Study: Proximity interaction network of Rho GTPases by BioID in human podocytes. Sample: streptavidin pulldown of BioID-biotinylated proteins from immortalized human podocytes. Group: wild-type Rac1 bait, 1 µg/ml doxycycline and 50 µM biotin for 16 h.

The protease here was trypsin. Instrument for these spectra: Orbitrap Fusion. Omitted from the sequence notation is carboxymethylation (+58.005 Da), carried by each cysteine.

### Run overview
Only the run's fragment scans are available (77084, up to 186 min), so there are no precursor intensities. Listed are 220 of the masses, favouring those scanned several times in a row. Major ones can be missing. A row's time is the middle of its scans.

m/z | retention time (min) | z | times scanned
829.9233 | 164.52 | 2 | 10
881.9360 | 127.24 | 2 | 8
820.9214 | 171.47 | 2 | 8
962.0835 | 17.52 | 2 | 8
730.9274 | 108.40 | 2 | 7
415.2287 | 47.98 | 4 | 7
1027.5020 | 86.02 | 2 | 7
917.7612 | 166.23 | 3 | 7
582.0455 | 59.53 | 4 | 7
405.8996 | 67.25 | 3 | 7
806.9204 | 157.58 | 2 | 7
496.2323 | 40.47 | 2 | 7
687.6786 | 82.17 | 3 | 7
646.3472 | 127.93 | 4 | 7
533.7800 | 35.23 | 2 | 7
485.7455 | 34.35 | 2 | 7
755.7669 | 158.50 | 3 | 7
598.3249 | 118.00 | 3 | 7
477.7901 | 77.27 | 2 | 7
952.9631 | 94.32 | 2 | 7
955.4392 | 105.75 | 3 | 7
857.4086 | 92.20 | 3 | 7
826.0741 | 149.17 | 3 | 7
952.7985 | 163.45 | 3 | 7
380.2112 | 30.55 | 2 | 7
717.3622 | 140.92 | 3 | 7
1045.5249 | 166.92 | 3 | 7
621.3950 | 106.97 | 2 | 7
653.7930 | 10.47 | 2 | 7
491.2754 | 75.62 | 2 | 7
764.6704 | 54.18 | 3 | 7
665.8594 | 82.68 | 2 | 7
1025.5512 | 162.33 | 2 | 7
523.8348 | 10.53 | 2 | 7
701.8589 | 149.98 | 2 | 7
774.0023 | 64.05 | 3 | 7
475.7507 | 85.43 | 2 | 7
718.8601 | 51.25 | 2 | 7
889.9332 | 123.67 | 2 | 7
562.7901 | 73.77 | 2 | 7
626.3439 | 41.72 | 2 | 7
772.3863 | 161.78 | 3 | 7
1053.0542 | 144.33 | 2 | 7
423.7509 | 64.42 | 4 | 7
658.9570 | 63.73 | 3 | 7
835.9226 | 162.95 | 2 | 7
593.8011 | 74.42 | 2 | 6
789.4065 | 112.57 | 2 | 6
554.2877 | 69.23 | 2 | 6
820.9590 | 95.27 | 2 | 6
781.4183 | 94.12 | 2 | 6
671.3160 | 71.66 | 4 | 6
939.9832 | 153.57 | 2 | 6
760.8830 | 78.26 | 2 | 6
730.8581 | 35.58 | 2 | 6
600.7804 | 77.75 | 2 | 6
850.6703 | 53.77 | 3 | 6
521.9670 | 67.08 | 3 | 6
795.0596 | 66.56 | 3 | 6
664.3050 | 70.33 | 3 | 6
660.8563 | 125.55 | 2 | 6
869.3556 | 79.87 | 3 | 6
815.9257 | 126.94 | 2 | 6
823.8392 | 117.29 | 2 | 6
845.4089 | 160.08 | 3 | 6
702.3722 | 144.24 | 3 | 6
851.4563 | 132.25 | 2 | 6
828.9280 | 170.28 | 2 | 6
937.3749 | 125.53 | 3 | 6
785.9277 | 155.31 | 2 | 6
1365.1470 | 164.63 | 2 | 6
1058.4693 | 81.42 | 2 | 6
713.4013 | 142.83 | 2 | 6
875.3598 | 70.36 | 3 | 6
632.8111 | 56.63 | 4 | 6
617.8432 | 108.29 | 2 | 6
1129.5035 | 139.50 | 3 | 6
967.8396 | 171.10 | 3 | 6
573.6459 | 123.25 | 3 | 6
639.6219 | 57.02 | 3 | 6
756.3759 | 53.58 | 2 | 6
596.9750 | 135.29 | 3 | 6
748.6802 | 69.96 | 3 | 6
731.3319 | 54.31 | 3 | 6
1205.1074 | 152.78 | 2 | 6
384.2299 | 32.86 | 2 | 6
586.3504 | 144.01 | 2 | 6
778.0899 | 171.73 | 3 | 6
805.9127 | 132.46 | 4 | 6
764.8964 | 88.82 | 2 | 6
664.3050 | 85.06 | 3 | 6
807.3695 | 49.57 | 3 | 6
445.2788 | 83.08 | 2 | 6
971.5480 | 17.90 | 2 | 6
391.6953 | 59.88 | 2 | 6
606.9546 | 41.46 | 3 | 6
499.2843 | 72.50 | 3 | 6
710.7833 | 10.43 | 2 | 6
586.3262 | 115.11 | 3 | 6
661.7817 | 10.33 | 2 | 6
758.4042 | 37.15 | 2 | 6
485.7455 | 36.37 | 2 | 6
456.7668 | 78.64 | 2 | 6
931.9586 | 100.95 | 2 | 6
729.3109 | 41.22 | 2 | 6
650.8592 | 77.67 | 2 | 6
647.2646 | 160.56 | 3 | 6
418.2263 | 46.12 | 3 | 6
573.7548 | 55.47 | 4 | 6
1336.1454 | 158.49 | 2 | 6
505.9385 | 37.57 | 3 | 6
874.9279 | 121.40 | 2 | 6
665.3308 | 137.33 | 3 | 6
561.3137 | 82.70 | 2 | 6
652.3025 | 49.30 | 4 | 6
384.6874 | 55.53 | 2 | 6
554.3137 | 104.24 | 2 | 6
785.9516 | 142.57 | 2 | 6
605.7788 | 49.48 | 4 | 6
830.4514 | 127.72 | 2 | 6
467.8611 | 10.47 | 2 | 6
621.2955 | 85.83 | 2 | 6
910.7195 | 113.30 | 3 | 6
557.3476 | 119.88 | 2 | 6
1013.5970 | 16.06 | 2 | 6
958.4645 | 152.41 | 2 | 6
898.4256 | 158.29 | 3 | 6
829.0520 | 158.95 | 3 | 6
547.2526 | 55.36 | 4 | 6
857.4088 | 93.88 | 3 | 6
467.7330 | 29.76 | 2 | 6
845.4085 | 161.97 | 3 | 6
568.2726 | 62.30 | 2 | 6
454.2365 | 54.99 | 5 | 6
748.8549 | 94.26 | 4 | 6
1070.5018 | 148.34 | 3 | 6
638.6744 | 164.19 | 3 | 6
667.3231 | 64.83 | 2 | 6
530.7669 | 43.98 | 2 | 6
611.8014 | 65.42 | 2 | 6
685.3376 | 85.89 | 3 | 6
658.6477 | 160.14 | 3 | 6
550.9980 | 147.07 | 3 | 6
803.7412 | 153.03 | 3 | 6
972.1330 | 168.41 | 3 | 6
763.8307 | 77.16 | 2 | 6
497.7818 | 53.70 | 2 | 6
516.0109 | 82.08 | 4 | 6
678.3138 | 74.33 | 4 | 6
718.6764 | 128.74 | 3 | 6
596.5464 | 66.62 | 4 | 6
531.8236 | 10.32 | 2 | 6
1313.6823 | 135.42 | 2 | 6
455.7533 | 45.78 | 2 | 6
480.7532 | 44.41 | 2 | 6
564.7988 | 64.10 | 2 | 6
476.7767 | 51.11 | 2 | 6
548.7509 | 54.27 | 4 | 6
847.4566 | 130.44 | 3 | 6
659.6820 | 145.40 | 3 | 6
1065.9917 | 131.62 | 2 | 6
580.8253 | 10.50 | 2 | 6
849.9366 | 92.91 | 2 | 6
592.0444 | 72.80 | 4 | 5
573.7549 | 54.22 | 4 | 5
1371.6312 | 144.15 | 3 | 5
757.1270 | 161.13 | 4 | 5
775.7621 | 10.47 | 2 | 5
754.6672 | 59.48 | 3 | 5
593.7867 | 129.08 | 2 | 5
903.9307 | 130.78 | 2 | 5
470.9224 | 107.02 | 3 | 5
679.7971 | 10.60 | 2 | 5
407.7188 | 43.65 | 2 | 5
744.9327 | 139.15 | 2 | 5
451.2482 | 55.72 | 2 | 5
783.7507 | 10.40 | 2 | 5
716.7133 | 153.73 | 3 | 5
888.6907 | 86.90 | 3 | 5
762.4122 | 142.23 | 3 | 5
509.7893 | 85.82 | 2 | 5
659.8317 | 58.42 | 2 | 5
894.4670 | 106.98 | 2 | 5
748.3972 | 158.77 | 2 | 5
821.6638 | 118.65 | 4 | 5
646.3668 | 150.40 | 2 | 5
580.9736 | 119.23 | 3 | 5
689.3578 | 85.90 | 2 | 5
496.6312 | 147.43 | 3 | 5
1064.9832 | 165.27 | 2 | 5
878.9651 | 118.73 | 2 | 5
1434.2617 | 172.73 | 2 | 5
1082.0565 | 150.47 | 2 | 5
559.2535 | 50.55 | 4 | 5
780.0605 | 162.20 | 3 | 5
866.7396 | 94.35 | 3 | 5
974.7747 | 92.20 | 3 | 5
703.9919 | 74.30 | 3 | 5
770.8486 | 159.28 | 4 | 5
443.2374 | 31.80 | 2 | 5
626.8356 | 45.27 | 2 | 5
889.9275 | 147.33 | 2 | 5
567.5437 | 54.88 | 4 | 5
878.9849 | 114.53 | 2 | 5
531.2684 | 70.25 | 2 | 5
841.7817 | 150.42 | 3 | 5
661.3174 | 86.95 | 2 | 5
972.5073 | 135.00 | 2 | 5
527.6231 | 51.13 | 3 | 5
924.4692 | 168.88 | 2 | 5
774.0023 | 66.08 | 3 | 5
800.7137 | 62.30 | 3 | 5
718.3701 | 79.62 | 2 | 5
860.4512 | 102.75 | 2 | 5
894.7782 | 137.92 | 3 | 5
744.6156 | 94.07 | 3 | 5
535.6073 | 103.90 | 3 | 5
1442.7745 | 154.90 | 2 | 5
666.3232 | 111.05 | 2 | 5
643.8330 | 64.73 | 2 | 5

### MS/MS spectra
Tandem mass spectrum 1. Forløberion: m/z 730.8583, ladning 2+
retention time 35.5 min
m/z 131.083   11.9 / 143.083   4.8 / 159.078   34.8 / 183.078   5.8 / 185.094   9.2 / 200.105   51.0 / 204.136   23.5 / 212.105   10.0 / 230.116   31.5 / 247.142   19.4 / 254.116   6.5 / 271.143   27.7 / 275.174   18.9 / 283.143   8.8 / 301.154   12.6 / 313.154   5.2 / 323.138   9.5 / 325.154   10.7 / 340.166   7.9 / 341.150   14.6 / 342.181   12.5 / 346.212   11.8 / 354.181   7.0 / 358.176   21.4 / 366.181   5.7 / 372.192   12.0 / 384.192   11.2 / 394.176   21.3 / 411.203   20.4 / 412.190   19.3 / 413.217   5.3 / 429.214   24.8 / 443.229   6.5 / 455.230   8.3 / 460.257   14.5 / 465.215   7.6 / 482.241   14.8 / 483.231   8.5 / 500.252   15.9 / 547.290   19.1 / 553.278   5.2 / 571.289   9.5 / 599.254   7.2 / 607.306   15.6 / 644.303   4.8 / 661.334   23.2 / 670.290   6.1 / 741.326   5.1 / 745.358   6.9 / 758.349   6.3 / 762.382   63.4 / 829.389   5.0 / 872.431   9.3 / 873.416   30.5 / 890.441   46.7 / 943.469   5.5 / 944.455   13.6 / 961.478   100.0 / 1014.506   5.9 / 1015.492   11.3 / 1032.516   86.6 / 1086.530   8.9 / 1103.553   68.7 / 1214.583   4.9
Assignments: {"y2": 204.136, "y3": 275.174, "y4": 346.212, "y5": 460.257, "y6": 547.290, "y7": 661.334, "y8": 762.382, "y9": 890.441, "y10": 961.478, "y11": 1032.516, "y12": 1103.553, "b2": 159.078, "b3": 230.116, "b4": 358.176, "b5": 429.214, "b6": 500.252, "b7": 571.289, "y5-17": 443.229, "y7-17": 644.303, "y8-17": 745.358, "y9-18": 872.431, "y9-17": 873.416, "y10-18": 943.469, "y10-17": 944.455, "y11-18": 1014.506, "y11-17": 1015.492, "y12-17": 1086.530, "y13-17": 1214.583, "y13-18(2+)": 607.306, "b3-18": 212.105, "b4-18": 340.166, "b4-17": 341.150, "b5-18": 411.203, "b5-17": 412.190, "b6-18": 482.241, "b7-18": 553.278, "a2": 131.083, "int. AA": 143.083, "int. AQ": 200.105, "int. AAQ": 271.143, "int. AQT-18": 283.143, "int. AQT": 301.154, "int. AAQA": 342.181, "int. AAQT": 372.192}
Likeliest peptide: SAAQAAAQTNSNAAGK 0.99
Protein: SERPINE1 mRNA-binding protein 1 (SERBP1, Q8NC51)

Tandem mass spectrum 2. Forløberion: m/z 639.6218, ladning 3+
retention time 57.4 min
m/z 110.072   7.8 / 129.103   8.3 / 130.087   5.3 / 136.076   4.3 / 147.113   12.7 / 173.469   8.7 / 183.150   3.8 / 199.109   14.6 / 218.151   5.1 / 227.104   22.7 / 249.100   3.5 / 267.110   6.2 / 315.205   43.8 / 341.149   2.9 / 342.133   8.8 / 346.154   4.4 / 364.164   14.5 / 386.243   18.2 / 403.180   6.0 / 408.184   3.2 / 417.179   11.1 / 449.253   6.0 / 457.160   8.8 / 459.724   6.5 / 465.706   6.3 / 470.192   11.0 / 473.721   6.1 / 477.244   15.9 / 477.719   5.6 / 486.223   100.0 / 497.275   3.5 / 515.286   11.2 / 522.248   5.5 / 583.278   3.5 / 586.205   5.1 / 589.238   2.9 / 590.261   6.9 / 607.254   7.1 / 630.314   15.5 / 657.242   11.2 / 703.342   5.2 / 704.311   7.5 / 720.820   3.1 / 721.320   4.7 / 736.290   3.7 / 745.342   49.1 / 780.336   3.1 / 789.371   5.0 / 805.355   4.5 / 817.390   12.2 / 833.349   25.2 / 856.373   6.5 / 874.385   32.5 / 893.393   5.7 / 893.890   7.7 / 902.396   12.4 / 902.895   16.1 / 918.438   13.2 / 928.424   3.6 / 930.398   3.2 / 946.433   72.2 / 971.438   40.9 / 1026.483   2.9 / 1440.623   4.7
Assignments: {"y1": 147.113, "y2": 218.151, "y3": 315.205, "y4": 386.243, "y5": 515.286, "y6": 630.314, "y7": 745.342, "y8": 874.385, "y9": 971.438, "y9(2+)": 486.223, "y14": 1440.623, "y14(2+)": 720.820, "y17(2+)": 902.396, "b4": 477.244, "b6": 703.342, "b8": 817.390, "b9": 946.433, "b9(2+)": 473.721, "b10(2+)": 522.248, "y1-18": 129.103, "y1-17": 130.087, "y5-18": 497.275, "y8-18": 856.373, "y15-18(2+)": 780.336, "y17-18(2+)": 893.393, "b9-18": 928.424, "a2": 183.150, "a4": 449.253, "a9": 918.438, "int. PE-28": 199.109, "int. PE": 227.104, "int. EH-18": 249.100, "int. EH": 267.110, "int. PEGG": 341.149, "int. PED": 342.133, "int. PEH-18": 346.154, "int. PEH": 364.164, "int. PEDD": 457.160, "int. PEGGE": 470.192, "int. PEDDE": 586.205, "int. PEHPE": 590.261, "int. PEDDEA": 657.242, "imm. H": 110.072, "y14(2+) M+1": 721.320, "y17-18(2+) M+1": 893.890, "y17(2+) M+1": 902.895}
Likeliest peptide: LPEHPEGGEPEDDEAPAK 0.99
Protein: Cell growth-regulating nucleolar protein (LYAR, Q9NX58)

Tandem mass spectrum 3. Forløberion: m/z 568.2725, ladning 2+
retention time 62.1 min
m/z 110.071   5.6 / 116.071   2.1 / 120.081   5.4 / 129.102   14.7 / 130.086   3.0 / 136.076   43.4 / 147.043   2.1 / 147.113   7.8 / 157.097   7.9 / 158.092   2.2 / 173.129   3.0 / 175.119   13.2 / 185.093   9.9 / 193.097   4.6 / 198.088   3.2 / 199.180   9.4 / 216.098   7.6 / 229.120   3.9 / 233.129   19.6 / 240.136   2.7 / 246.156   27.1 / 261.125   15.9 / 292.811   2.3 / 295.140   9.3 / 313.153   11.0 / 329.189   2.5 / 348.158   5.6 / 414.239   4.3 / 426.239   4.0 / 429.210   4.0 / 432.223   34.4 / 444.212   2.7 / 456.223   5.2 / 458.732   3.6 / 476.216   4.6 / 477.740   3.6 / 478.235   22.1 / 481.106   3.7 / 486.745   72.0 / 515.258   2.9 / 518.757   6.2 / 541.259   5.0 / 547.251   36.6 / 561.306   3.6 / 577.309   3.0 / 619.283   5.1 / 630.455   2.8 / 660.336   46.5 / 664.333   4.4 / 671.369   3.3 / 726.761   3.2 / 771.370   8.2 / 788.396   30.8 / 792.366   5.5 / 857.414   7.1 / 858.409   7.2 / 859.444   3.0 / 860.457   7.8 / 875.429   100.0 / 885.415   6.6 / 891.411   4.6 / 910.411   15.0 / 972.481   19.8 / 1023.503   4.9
Assignments: {"y1": 175.119, "y2": 246.156, "y4": 432.223, "y5": 547.251, "y6": 660.336, "y7": 788.396, "y8": 875.429, "y9": 972.481, "y9(2+)": 486.745, "b2": 261.125, "b3": 348.158, "b4": 476.216, "y1-17": 158.092, "y7-17": 771.370, "y8-18": 857.414, "y8-17": 858.409, "y8-18(2+)": 429.210, "y9-18(2+)": 477.740, "y9-17(2+)": 478.235, "a2": 233.129, "int. PS-28": 157.097, "int. PS": 185.093, "int. SQ-18": 198.088, "int. SQ": 216.098, "int. LD": 229.120, "int. PSQ-18": 295.140, "int. PSQ": 313.153, "int. PSQL": 426.239, "int. SQLD": 444.212, "imm. Y": 136.076}
Likeliest peptide: YPSQLDGEAR 0.99
Protein: USP6 N-terminal-like protein (USP6NL, Q92738)

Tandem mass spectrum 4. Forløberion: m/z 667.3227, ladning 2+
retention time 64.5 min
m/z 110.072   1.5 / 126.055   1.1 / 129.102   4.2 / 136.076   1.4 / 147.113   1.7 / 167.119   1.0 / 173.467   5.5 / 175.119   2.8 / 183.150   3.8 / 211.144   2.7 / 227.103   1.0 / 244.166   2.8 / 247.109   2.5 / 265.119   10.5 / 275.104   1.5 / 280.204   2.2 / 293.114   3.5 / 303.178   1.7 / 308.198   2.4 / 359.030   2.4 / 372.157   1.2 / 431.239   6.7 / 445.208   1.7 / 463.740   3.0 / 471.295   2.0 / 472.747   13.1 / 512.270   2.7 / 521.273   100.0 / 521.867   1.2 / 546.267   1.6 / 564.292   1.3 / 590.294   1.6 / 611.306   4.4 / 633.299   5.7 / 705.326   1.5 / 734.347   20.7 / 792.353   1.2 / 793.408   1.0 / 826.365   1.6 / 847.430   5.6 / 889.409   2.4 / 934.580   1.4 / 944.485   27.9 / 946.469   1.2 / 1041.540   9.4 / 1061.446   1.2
Assignments: {"y1": 175.119, "y2": 303.178, "y3": 431.239, "y4": 546.267, "y5": 633.299, "y6": 734.347, "y7": 847.430, "y8": 944.485, "y8(2+)": 472.747, "y9": 1041.540, "y9(2+)": 521.273, "b2": 293.114, "y8-18(2+)": 463.740, "y9-18(2+)": 512.270, "b2-18": 275.104, "b3-18": 372.157, "a2": 265.119, "int. PI-28": 183.150, "int. PI": 211.144, "int. PPI": 308.198, "int. PPITSD": 611.306, "imm. Y": 136.076}
Likeliest peptide: EYPPITSDQQR 0.99
Protein: Occludin (OCLN, Q16625)

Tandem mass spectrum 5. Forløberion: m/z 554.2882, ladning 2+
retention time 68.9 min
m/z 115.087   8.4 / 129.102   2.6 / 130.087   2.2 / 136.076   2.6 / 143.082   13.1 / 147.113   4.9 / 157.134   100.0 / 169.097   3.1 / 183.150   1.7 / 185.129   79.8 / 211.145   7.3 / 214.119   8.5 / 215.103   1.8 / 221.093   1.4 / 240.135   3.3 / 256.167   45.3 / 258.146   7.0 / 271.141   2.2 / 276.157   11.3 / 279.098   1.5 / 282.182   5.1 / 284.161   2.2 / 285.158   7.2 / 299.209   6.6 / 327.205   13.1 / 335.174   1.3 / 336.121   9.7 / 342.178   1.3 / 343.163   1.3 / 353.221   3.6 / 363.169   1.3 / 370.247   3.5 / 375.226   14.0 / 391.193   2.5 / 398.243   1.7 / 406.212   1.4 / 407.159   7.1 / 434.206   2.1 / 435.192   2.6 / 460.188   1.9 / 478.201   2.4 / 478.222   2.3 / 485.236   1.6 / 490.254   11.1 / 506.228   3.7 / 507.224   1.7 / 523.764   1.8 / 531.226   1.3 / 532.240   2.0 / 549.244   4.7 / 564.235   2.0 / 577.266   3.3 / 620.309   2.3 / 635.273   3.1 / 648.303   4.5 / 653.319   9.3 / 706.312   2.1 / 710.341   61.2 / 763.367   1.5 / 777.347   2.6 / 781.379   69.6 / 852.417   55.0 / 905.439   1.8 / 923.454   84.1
Assignments: {"y1": 147.113, "y2": 276.157, "y3": 375.226, "y4": 490.254, "y5": 653.319, "y6": 710.341, "y7": 781.379, "y7(2+)": 391.193, "y8": 852.417, "y9": 923.454, "b2": 185.129, "b3": 256.167, "b4": 327.205, "b5": 398.243, "y1-18": 129.102, "y1-17": 130.087, "y2-18": 258.146, "y7-18": 763.367, "y9-18": 905.439, "a2": 157.134, "a4": 299.209, "a5": 370.247, "int. AA-28": 115.087, "int. AA": 143.082, "int. AAA": 214.119, "int. DV": 215.103, "int. GY": 221.093, "int. AAAG": 271.141, "int. YD": 279.098, "int. GYD": 336.121, "int. AAGY": 363.169, "int. AGYD": 407.159, "int. GYDV": 435.192, "imm. Y": 136.076}
Likeliest peptide: ALAAAGYDVEK 0.99
Protein: Histone H1.4 (H1-4, P10412) (or a close relative)

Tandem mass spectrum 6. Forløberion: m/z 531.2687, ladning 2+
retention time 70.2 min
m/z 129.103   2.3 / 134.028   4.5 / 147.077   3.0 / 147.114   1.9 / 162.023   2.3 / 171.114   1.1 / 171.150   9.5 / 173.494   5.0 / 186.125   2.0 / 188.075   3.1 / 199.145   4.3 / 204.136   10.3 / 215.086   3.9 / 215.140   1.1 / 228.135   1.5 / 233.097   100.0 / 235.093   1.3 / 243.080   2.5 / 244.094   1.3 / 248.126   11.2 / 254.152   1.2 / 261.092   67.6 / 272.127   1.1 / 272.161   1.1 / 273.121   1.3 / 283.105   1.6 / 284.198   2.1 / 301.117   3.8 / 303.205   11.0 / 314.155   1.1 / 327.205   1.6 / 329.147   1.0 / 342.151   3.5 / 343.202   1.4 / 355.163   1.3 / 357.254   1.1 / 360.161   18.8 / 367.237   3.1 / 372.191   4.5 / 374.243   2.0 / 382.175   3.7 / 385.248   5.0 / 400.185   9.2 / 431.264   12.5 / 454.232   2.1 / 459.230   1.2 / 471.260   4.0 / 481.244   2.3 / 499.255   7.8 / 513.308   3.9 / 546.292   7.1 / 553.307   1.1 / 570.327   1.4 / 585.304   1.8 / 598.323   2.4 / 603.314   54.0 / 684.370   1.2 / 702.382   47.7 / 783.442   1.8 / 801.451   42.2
Assignments: {"y1": 147.114, "y2": 204.136, "y3": 303.205, "y4": 374.243, "y5": 431.264, "y6": 546.292, "y7": 603.314, "y8": 702.382, "y9": 801.451, "b2": 261.092, "b3": 360.161, "b4": 459.230, "y1-18": 129.103, "y2-18": 186.125, "y7-18": 585.304, "y8-18": 684.370, "y9-18": 783.442, "b2-18": 243.080, "b3-18": 342.151, "a1": 134.028, "a2": 233.097, "int. AV": 171.114, "int. VV-28": 171.150, "int. VV": 199.145, "int. GAV": 228.135, "int. DGA": 244.094, "int. VGD": 272.127, "int. GDGA": 301.117, "int. VGDG": 329.147}
Likeliest peptide: CVVVGDGAVGK 0.99
Protein: Ras-related C3 botulinum toxin substrate 1 (RAC1, P63000) (or a close relative)

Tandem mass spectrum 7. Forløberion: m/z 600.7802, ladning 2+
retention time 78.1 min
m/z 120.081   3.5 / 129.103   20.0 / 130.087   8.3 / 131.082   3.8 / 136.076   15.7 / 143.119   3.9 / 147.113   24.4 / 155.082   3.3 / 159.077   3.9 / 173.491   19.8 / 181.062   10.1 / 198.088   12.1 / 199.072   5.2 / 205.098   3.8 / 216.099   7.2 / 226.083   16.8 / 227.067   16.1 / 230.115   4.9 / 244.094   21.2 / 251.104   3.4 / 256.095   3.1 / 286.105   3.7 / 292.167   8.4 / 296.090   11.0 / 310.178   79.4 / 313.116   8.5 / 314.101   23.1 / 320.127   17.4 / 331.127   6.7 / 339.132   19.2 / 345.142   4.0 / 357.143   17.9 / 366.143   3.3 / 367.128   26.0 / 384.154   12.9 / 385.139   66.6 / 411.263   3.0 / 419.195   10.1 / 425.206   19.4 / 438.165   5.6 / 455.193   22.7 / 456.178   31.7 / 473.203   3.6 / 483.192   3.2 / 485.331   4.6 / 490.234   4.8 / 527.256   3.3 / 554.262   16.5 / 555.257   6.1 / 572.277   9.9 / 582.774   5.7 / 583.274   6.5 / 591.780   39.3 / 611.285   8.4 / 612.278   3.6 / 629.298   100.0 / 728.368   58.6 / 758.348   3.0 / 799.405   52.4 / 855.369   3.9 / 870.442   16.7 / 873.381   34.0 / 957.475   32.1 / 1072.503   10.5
Assignments: {"y1": 147.113, "y2": 310.178, "y3": 425.206, "y6": 728.368, "y7": 799.405, "y8": 870.442, "y9": 957.475, "y10": 1072.503, "b2": 244.094, "b3": 331.127, "b5": 473.203, "b6": 572.277, "b7": 629.298, "y1-18": 129.103, "y1-17": 130.087, "y2-18": 292.167, "b2-18": 226.083, "b2-17": 227.067, "b3-18": 313.116, "b3-17": 314.101, "b4-18": 384.154, "b4-17": 385.139, "b5-18": 455.193, "b5-17": 456.178, "b6-18": 554.262, "b7-18": 611.285, "b8-18": 758.348, "b9-18": 873.381, "a2": 216.099, "precursor-18(2+)": 591.780, "int. SA-28": 131.082, "int. SA": 159.077, "int. GF": 205.098, "int. SAA": 230.115, "int. GFD": 320.127, "int. DSAA": 345.142, "int. VGFD": 419.195, "int. GFDY": 483.192, "imm. F": 120.081, "imm. Y": 136.076}
Likeliest peptide: QDSAAVGFDYK 0.99
Protein: Src substrate cortactin (CTTN, Q14247)

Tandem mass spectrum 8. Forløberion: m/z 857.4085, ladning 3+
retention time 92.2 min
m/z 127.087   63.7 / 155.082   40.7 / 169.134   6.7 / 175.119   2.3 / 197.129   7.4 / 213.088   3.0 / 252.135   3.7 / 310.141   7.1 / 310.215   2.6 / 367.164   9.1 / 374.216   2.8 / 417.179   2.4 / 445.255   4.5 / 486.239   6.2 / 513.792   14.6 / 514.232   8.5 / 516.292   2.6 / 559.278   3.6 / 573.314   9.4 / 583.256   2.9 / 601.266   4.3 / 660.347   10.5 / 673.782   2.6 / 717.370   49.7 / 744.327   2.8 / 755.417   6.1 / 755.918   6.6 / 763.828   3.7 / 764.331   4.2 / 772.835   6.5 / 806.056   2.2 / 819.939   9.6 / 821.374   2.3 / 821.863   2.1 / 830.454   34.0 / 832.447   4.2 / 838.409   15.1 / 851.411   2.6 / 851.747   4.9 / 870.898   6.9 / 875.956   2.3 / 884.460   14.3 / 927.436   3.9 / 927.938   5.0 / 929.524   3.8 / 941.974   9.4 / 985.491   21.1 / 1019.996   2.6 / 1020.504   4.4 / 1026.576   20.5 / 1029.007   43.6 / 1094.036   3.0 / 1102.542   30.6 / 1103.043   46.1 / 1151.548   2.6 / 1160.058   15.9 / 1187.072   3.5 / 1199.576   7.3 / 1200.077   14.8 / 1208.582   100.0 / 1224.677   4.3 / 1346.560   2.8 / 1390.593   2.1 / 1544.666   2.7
Assignments: {"y1": 175.119, "y4": 374.216, "y5": 445.255, "y6": 516.292, "y7": 573.314, "y8": 660.347, "y9": 717.370, "y10": 830.454, "y11": 929.524, "y12": 1026.576, "y12(2+)": 513.792, "y14": 1224.677, "y16(2+)": 755.417, "y17(2+)": 819.939, "y18(2+)": 884.460, "y19(2+)": 941.974, "y20(2+)": 985.491, "y21(2+)": 1029.007, "y22(2+)": 1102.542, "y23(2+)": 1160.058, "y24(2+)": 1208.582, "y24(3+)": 806.056, "y25(3+)": 838.409, "b2": 155.082, "b3": 252.135, "b4": 367.164, "b5": 514.232, "b6": 601.266, "b12": 1346.560, "b12(2+)": 673.782, "b14": 1544.666, "b14(2+)": 772.835, "b16(2+)": 870.898, "b17(2+)": 927.436, "y21-18(2+)": 1019.996, "y22-17(2+)": 1094.036, "y23-17(2+)": 1151.548, "y24-18(2+)": 1199.576, "y24-17(2+)": 1200.077, "b6-18": 583.256, "b14-18(2+)": 763.828, "a2": 127.087, "a5": 486.239, "precursor-18(3+)": 851.411, "precursor-17(3+)": 851.747, "int. PV-28": 169.134, "int. PV": 197.129, "int. PD": 213.088, "int. PPD": 310.141, "int. PVL": 310.215, "y16(2+) M+1": 755.918, "b14-18(2+) M+1": 764.331, "b17(2+) M+1": 927.938, "y21-18(2+) M+1": 1020.504, "y22(2+) M+1": 1103.043}
Likeliest peptide: GPPDFSSDEEREPTPVLGSGAAAAGR 0.99
Protein: Lamina-associated polypeptide 2, isoforms beta/gamma (TMPO, P42167)

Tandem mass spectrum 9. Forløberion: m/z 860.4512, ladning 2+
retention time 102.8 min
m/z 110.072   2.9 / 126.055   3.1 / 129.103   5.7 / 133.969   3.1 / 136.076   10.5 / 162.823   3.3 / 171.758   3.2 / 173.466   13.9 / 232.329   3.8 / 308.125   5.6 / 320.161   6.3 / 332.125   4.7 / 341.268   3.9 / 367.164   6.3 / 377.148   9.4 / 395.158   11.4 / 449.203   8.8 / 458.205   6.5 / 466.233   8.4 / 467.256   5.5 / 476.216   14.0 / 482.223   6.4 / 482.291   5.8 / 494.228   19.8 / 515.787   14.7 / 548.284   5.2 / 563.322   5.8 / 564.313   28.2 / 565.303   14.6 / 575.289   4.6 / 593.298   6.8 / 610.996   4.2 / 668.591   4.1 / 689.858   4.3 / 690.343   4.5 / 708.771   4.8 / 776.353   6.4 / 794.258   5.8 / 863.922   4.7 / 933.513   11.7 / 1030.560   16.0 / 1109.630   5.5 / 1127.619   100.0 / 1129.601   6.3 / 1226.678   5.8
Assignments: {"y5": 565.303, "y9": 933.513, "y9(2+)": 467.256, "y10": 1030.560, "y10(2+)": 515.787, "y11": 1127.619, "y11(2+)": 564.313, "y12": 1226.678, "b5": 494.228, "b6": 593.298, "b7": 690.343, "y1-18": 129.103, "b5-18": 476.216, "b6-18": 575.289, "a5": 466.233, "int. SGY": 308.125, "int. GYV": 320.161, "int. SSGY": 395.158, "int. PPPVAT": 563.322, "imm. Y": 136.076}
Likeliest peptide: VSSGYVPPPVATPFSSK 0.90
Protein: Zyxin (ZYX, Q15942)

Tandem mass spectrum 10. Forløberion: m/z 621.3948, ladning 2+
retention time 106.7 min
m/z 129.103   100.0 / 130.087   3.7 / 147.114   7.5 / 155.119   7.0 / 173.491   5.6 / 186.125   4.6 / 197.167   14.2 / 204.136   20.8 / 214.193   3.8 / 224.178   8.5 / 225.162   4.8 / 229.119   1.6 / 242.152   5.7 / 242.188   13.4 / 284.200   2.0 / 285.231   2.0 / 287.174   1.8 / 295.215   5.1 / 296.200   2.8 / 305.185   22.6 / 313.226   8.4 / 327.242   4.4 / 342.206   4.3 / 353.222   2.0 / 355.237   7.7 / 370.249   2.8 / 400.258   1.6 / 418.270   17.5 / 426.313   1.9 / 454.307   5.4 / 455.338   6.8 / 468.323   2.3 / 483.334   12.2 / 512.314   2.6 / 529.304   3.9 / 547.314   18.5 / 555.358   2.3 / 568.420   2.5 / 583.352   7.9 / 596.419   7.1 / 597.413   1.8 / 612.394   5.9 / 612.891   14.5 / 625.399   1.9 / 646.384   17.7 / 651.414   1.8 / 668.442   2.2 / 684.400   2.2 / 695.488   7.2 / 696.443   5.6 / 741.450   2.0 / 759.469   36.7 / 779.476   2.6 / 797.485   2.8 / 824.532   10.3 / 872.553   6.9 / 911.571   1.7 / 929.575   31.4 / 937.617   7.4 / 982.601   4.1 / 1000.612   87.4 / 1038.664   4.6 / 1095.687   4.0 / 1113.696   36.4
Assignments: {"y1": 147.114, "y2": 204.136, "y3": 305.185, "y4": 418.270, "y5": 547.314, "y6": 646.384, "y7": 759.469, "y8": 872.553, "y9": 929.575, "y10": 1000.612, "y11": 1113.696, "b2": 242.188, "b3": 313.226, "b4": 370.249, "b5": 483.334, "b6": 596.419, "b7": 695.488, "b8": 824.532, "b9": 937.617, "b10": 1038.664, "b11": 1095.687, "y1-18": 129.103, "y1-17": 130.087, "y2-18": 186.125, "y3-18": 287.174, "y4-18": 400.258, "y5-18": 529.304, "y9-18": 911.571, "y10-18": 982.601, "b2-18": 224.178, "b2-17": 225.162, "b3-18": 295.215, "b3-17": 296.200, "b4-17": 353.222, "a2": 214.193, "a3": 285.231, "a5": 455.338, "a6": 568.420, "precursor-18(2+)": 612.394, "precursor-17(2+)": 612.891, "int. VE": 229.119, "int. LAG": 242.152, "int. GIL": 284.200, "int. LVE": 342.206, "int. LAGI": 355.237}
Likeliest peptide: KLAGILVELTGK 0.99
Protein: Bifunctional ligase/repressor BirA (birA, P06709, Escherichia coli), a common contaminant

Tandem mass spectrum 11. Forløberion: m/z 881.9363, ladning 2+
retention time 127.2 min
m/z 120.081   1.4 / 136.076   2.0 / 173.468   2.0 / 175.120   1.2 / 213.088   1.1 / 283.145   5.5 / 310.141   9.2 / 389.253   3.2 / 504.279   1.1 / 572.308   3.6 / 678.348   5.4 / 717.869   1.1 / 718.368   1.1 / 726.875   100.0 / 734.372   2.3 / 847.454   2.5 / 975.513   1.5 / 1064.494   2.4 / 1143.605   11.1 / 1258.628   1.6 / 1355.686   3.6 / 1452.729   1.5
Assignments: {"y1": 175.120, "y3": 389.253, "y4": 504.279, "y6": 734.372, "y7": 847.454, "y8": 975.513, "y10": 1143.605, "y10(2+)": 572.308, "y11": 1258.628, "y12": 1355.686, "y12(2+)": 678.348, "y13": 1452.729, "y13(2+)": 726.875, "y13-18(2+)": 717.869, "y13-17(2+)": 718.368, "a2": 283.145, "int. PD": 213.088, "int. PPD": 310.141, "imm. F": 120.081, "imm. Y": 136.076}
Likeliest peptide: FYPPDPAQLTEDITR 0.99
Protein: Band 4.1-like protein 1 (EPB41L1, Q9H4G0) (or a close relative)

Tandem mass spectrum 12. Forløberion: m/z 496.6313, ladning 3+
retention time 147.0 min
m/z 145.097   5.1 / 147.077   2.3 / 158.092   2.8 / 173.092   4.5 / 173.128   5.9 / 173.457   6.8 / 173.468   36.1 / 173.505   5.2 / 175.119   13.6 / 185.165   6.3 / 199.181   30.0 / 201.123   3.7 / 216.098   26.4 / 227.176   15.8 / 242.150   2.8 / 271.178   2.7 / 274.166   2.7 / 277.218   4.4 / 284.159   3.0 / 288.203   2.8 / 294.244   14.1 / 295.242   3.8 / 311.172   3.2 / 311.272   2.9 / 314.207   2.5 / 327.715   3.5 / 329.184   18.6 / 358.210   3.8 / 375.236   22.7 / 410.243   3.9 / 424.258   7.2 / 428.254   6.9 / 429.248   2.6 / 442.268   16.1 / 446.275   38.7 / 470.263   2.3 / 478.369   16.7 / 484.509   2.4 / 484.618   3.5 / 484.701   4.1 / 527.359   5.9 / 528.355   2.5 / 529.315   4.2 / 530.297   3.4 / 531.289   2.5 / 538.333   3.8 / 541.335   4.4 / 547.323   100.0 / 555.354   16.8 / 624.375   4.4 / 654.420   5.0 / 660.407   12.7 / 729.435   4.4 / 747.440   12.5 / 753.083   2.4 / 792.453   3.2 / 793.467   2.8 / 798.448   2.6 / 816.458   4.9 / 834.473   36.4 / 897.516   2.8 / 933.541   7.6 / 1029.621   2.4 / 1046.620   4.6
Assignments: {"y1": 175.119, "y2": 288.203, "y3": 375.236, "y4": 446.275, "y5": 547.323, "y5(2+)": 274.166, "y6": 660.407, "y7": 747.440, "y8": 834.473, "y9": 933.541, "y10": 1046.620, "b2": 227.176, "b3": 314.207, "b4": 442.268, "b5": 555.354, "b6": 654.420, "y1-17": 158.092, "y2-17": 271.178, "y3-17": 358.210, "y4-17": 429.248, "y5-18": 529.315, "y5-17": 530.297, "y7-18": 729.435, "y8-18": 816.458, "b4-18": 424.258, "b5-17": 538.333, "a2": 199.181, "a5": 527.359, "int. TA-28": 145.097, "int. TA": 173.092, "int. IS-28": 173.128, "int. IS": 201.123, "int. SQ": 216.098, "int. QI": 242.150, "int. ISQ-18": 311.172, "int. ISQ": 329.184, "int. SQIV": 428.254}
Likeliest peptide: LISQIVSSITASLR 0.99
Protein: Tubulin alpha-1B chain (TUBA1B, P68363) (or a close relative)

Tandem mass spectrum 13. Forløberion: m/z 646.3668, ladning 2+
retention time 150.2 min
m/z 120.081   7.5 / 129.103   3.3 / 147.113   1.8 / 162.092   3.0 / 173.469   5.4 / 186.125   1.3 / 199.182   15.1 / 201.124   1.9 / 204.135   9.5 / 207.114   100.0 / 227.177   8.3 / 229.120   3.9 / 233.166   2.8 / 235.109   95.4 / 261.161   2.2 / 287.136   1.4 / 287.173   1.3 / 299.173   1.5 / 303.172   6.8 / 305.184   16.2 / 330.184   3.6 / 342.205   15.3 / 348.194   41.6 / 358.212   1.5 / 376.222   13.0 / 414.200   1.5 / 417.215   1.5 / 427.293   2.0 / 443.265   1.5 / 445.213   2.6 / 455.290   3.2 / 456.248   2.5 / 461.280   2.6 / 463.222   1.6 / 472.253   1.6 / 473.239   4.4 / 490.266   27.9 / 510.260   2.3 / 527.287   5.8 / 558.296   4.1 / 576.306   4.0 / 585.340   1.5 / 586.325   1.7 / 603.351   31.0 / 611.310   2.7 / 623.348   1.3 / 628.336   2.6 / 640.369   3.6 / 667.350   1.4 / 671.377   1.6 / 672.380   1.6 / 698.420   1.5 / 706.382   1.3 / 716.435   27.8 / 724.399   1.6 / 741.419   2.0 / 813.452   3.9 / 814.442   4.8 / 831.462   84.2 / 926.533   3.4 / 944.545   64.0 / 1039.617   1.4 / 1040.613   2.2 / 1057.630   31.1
Assignments: {"y1": 147.113, "y2": 204.135, "y3": 305.184, "y4": 376.222, "y5": 490.266, "y6": 603.351, "y7": 716.435, "y8": 831.462, "y9": 944.545, "y10": 1057.630, "b2": 235.109, "b3": 348.194, "b4": 461.280, "b5": 576.306, "y1-18": 129.103, "y2-18": 186.125, "y3-18": 287.173, "y4-18": 358.212, "y5-18": 472.253, "y5-17": 473.239, "y6-18": 585.340, "y6-17": 586.325, "y7-18": 698.420, "y8-18": 813.452, "y8-17": 814.442, "y9-18": 926.533, "y10-18": 1039.617, "y10-17": 1040.613, "b3-18": 330.184, "b4-18": 443.265, "b5-18": 558.296, "b6-18": 671.377, "a2": 207.114, "int. LL-28": 199.182, "int. LD-28": 201.124, "int. LL": 227.177, "int. LD": 229.120, "int. FL-28": 233.166, "int. FL": 261.161, "int. NAT": 287.136, "int. LNA": 299.173, "int. LLD": 342.205, "int. LLDL": 455.290, "int. DLLN": 456.248, "imm. F": 120.081}
Likeliest peptide: SFLLDLLNATGK 0.99
Protein: ATP-dependent RNA helicase DDX3X (DDX3X, O00571)

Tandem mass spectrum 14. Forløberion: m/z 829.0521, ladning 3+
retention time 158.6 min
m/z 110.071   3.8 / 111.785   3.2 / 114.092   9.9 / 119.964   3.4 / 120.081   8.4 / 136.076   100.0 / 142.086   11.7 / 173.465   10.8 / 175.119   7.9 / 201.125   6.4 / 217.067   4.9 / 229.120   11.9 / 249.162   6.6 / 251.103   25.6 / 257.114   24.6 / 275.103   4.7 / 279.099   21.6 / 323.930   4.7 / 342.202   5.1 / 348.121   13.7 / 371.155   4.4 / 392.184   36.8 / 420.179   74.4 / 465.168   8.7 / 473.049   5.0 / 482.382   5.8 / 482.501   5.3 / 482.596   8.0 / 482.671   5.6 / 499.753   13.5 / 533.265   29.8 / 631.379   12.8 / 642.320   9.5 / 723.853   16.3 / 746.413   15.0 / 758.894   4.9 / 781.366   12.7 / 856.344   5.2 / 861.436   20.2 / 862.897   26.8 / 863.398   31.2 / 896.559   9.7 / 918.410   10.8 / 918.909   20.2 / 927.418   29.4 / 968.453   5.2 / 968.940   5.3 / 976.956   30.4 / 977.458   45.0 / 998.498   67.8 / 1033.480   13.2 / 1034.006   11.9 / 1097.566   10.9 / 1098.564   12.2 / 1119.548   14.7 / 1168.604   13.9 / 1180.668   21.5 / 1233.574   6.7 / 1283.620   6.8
Assignments: {"y1": 175.119, "y5": 631.379, "y6": 746.413, "y7": 861.436, "y8": 998.498, "y8(2+)": 499.753, "y9": 1097.566, "y10": 1168.604, "y11": 1283.620, "y11(2+)": 642.320, "y12(2+)": 723.853, "y13(2+)": 781.366, "y14(2+)": 862.897, "y15(2+)": 927.418, "y16(2+)": 976.956, "b1": 142.086, "b2": 257.114, "b3": 420.179, "b4": 533.265, "y15-18(2+)": 918.410, "y15-17(2+)": 918.909, "y16-17(2+)": 968.453, "a1": 114.092, "a2": 229.120, "a3": 392.184, "int. DY-28": 251.103, "int. DY": 279.099, "int. IVE": 342.202, "int. DYDA": 465.168, "imm. H": 110.071, "imm. Y": 136.076, "y14(2+) M+1": 863.398, "y16(2+) M+1": 977.458, "y9 M+1": 1098.564}
Likeliest peptide: [Acetyl]-VDYIVEYDYDAVHDDELTIR 0.99
Protein: CD2-associated protein (CD2AP, Q9Y5K6)

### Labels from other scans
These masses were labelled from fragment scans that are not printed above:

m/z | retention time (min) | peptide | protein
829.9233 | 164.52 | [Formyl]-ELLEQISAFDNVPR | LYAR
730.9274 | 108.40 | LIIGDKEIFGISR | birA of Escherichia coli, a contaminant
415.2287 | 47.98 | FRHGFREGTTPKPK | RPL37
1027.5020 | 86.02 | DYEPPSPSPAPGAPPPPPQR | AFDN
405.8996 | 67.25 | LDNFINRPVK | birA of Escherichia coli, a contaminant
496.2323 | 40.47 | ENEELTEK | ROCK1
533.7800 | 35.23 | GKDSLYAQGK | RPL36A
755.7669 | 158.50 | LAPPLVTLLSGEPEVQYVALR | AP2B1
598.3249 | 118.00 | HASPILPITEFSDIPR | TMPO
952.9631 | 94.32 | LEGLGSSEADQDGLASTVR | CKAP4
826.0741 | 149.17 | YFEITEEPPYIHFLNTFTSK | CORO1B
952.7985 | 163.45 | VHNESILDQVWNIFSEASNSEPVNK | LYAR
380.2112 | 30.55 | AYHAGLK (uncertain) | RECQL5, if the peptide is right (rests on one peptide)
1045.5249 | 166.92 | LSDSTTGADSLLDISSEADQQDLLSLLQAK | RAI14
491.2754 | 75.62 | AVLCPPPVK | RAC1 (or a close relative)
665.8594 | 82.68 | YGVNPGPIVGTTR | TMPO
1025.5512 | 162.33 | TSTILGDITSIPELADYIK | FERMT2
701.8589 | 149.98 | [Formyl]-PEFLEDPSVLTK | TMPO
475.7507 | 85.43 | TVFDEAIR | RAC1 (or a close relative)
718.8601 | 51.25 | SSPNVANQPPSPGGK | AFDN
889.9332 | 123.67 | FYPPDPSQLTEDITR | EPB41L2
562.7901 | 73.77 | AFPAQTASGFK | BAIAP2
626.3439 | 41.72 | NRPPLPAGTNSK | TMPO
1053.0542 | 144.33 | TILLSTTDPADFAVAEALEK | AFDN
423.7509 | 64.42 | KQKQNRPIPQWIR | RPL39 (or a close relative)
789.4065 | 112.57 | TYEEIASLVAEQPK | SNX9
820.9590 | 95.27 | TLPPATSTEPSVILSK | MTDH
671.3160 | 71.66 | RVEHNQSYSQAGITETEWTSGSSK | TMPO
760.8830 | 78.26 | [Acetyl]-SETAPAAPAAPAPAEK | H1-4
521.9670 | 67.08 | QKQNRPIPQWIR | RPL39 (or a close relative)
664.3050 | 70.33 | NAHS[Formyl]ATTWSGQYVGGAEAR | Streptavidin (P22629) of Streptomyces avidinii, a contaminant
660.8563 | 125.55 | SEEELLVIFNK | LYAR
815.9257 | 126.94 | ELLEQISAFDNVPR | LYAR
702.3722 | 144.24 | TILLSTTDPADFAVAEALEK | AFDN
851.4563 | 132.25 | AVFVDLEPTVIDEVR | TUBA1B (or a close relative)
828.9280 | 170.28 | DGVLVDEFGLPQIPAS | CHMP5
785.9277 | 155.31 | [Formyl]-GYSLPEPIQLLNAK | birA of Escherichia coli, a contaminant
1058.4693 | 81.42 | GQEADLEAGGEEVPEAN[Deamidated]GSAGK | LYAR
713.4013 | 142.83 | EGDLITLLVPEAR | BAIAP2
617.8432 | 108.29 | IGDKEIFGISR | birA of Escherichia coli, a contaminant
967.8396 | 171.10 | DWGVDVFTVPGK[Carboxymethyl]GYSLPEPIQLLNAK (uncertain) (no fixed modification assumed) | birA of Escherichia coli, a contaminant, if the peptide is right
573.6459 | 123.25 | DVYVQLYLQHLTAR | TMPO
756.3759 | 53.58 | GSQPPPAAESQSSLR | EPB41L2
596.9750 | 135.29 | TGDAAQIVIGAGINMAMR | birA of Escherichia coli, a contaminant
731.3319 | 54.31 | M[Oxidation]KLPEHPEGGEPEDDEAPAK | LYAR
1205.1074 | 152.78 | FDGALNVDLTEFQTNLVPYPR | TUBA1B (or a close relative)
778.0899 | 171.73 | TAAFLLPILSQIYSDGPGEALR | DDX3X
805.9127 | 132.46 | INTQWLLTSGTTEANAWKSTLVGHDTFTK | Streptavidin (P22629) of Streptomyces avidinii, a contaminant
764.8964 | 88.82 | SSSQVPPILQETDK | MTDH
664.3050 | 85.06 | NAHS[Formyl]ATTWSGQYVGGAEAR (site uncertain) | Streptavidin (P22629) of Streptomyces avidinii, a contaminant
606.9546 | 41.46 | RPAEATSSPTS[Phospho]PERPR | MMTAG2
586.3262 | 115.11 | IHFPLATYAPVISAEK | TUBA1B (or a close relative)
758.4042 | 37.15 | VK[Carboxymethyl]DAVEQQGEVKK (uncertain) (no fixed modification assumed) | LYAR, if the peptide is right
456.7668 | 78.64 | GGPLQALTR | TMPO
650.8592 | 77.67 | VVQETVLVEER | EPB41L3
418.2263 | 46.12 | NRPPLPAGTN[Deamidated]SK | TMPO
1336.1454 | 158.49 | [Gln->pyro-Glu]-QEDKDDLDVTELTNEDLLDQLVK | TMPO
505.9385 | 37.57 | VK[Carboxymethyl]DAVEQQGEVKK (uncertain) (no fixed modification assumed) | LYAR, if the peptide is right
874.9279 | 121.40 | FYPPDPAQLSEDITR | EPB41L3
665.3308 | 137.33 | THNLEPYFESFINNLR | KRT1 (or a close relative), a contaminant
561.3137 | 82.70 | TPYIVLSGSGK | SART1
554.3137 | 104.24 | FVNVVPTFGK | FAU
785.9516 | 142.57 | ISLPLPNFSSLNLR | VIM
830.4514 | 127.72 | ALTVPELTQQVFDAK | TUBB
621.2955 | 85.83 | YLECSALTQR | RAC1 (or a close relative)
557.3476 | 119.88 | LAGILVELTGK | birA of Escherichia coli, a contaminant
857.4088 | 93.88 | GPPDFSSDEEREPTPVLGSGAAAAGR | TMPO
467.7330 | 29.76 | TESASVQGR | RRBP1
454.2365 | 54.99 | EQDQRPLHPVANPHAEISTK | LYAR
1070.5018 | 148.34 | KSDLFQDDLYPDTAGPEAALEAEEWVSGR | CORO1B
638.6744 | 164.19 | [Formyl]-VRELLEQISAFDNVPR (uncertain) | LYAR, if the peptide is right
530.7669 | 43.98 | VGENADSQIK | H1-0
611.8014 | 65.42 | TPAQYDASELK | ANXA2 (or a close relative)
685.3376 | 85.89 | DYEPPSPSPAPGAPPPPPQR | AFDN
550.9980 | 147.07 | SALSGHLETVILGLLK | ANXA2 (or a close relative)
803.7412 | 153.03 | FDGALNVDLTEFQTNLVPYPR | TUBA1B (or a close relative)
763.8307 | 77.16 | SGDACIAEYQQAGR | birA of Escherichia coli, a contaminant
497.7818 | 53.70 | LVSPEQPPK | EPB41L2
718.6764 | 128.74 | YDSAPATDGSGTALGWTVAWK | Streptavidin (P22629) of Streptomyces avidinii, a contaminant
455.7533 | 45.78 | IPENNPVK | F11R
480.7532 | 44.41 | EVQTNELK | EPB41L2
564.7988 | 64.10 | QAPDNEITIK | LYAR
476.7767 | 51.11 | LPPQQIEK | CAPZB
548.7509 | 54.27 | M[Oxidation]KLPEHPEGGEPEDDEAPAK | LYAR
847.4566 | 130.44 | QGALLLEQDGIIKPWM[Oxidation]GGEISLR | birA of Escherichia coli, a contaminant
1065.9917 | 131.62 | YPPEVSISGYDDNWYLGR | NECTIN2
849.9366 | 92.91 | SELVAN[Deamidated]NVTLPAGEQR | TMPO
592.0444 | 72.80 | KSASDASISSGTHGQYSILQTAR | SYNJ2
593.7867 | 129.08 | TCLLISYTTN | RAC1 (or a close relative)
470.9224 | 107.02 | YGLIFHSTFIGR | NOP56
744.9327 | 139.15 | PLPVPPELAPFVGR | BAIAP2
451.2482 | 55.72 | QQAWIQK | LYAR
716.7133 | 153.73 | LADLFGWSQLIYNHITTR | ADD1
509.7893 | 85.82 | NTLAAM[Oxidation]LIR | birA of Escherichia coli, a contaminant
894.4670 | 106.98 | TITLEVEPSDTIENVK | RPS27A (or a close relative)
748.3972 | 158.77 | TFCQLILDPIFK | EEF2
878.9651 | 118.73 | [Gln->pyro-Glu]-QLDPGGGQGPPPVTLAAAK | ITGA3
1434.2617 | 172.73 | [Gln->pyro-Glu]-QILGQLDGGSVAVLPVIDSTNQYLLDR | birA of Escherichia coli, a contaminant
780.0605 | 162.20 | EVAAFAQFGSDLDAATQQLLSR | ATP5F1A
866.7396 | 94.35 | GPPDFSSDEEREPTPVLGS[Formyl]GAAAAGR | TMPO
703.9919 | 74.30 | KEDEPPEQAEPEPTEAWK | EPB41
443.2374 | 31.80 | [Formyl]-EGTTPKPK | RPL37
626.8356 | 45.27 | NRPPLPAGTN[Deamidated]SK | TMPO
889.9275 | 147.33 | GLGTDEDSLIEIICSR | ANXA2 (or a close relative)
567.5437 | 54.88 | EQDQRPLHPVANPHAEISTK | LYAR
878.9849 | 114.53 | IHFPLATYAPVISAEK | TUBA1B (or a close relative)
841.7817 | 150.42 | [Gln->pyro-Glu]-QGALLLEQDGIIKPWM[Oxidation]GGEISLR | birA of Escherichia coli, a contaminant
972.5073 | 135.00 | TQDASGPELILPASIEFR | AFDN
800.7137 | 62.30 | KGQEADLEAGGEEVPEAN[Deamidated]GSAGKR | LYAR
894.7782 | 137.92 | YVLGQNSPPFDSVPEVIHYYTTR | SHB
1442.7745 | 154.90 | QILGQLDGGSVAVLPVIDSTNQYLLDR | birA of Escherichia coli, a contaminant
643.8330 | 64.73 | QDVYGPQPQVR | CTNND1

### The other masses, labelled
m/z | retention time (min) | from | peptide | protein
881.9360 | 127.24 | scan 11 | FYPPDPAQLTEDITR | EPB41L1 (or a close relative)
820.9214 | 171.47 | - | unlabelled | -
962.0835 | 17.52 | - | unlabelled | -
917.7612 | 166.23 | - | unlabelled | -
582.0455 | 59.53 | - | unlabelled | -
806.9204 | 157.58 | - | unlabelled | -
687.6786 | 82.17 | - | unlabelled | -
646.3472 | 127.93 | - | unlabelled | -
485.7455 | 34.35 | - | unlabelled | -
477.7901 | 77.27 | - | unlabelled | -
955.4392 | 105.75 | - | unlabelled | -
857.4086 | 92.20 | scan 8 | GPPDFSSDEEREPTPVLGSGAAAAGR | TMPO
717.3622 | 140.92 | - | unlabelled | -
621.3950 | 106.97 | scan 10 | KLAGILVELTGK | birA of Escherichia coli, a contaminant
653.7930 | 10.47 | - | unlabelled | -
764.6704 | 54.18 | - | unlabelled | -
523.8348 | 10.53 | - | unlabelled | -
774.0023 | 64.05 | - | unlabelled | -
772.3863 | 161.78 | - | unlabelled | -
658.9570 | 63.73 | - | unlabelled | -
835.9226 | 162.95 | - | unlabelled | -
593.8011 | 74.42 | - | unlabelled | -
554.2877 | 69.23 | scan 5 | ALAAAGYDVEK | H1-4 (or a close relative)
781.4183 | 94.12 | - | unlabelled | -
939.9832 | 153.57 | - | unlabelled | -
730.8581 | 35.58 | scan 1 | SAAQAAAQTNSNAAGK | SERBP1
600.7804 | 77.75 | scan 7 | QDSAAVGFDYK | CTTN
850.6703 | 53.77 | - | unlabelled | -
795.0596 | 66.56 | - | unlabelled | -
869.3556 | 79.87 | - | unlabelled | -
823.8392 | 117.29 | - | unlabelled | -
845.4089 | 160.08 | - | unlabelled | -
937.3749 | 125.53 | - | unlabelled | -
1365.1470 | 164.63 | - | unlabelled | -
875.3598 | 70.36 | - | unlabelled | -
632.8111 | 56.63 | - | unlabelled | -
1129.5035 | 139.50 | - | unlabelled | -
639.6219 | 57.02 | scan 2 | LPEHPEGGEPEDDEAPAK | LYAR
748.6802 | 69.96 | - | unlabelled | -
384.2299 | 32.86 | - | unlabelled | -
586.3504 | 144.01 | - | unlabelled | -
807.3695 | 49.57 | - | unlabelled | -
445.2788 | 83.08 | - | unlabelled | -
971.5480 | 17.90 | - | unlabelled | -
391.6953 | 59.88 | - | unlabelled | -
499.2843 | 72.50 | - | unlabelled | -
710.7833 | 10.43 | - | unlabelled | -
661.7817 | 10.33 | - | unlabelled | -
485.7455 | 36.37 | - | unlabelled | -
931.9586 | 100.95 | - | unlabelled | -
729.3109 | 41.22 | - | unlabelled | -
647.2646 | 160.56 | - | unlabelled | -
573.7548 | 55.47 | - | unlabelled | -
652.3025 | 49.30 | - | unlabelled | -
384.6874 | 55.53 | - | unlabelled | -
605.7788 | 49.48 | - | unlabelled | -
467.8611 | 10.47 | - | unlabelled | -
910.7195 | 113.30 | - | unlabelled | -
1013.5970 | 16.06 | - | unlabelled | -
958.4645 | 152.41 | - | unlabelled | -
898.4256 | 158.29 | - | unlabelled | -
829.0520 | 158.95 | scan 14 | [Acetyl]-VDYIVEYDYDAVHDDELTIR | CD2AP
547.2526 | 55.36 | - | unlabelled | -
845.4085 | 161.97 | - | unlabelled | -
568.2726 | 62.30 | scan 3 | YPSQLDGEAR | USP6NL
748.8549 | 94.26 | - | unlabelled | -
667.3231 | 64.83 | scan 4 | EYPPITSDQQR | OCLN
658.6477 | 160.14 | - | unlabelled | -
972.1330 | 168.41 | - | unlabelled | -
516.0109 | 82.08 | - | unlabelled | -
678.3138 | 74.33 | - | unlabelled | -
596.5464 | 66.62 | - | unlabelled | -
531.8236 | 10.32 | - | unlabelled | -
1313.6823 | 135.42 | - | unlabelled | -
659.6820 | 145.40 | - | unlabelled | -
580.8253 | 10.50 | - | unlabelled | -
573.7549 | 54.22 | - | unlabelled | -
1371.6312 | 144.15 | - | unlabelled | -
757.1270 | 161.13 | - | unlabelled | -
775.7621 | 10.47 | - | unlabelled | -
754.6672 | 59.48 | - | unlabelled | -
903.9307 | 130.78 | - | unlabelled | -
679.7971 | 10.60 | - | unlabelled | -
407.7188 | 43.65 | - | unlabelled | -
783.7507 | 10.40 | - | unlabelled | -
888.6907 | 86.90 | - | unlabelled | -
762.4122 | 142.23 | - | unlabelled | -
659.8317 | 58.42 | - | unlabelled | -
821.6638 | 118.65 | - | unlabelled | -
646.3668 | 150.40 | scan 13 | SFLLDLLNATGK | DDX3X
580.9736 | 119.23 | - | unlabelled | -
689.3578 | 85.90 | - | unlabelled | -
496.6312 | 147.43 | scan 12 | LISQIVSSITASLR | TUBA1B (or a close relative)
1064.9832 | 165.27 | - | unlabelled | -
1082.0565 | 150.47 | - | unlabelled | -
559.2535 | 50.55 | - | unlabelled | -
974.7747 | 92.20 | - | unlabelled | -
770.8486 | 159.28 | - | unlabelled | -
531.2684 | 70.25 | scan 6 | CVVVGDGAVGK | RAC1 (or a close relative)
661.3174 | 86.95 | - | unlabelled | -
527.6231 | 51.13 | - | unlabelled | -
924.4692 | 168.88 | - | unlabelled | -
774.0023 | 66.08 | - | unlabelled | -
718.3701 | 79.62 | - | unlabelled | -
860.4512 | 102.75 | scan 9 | VSSGYVPPPVATPFSSK | ZYX
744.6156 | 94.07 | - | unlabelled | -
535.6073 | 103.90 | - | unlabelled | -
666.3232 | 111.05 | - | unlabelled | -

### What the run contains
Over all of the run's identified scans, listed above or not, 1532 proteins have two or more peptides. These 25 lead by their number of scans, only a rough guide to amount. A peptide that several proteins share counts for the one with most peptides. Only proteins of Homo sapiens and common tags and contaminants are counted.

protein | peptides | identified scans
Bifunctional ligase/repressor BirA (birA, P06709, Escherichia coli), a common contaminant | 60 | 689
Cell growth-regulating nucleolar protein (LYAR, Q9NX58) | 87 | 542
Afadin (AFDN, P55196) | 118 | 420
Lamina-associated polypeptide 2, isoforms beta/gamma (TMPO, P42167) | 67 | 387
Filamin-A (FLNA, P21333) | 146 | 371
Streptavidin (P22629, Streptomyces avidinii), a common contaminant | 23 | 341
Band 4.1-like protein 3 (EPB41L3, Q9Y2J2) | 85 | 328
Neuroblast differentiation-associated protein AHNAK (AHNAK, Q09666) | 170 | 307
Talin-1 (TLN1, Q9Y490) | 117 | 280
Ankycorbin (RAI14, Q9P0K7) | 87 | 279
Tight junction protein 1 (TJP1, Q07157) | 96 | 240
Myosin phosphatase Rho-interacting protein (MPRIP, Q6WCQ1) | 72 | 225
Band 4.1-like protein 2 (EPB41L2, O43491) | 64 | 191
Annexin A2 (ANXA2, P07355) | 45 | 176
Uveal autoantigen with coiled-coil domains and ankyrin repeats (UACA, Q9BZF9) | 84 | 171
Ras-related C3 botulinum toxin substrate 1 (RAC1, P63000) | 30 | 168
Catenin delta-1 (CTNND1, O60716) | 54 | 156
Alpha-adducin (ADD1, P35611) | 49 | 153
Tubulin alpha-1B chain (TUBA1B, P68363) (or a close relative) | 29 | 148
Tight junction protein 2 (TJP2, Q9UDY2) | 60 | 145
Rho-associated protein kinase 1 (ROCK1, Q13464) | 82 | 143
Treacle protein (TCOF1, Q13428) | 62 | 140
Gamma-adducin (ADD3, Q9UEY8) | 51 | 138
CD2-associated protein (CD2AP, Q9Y5K6) | 52 | 133
AP-3 complex subunit delta-1 (AP3D1, O14617) | 50 | 131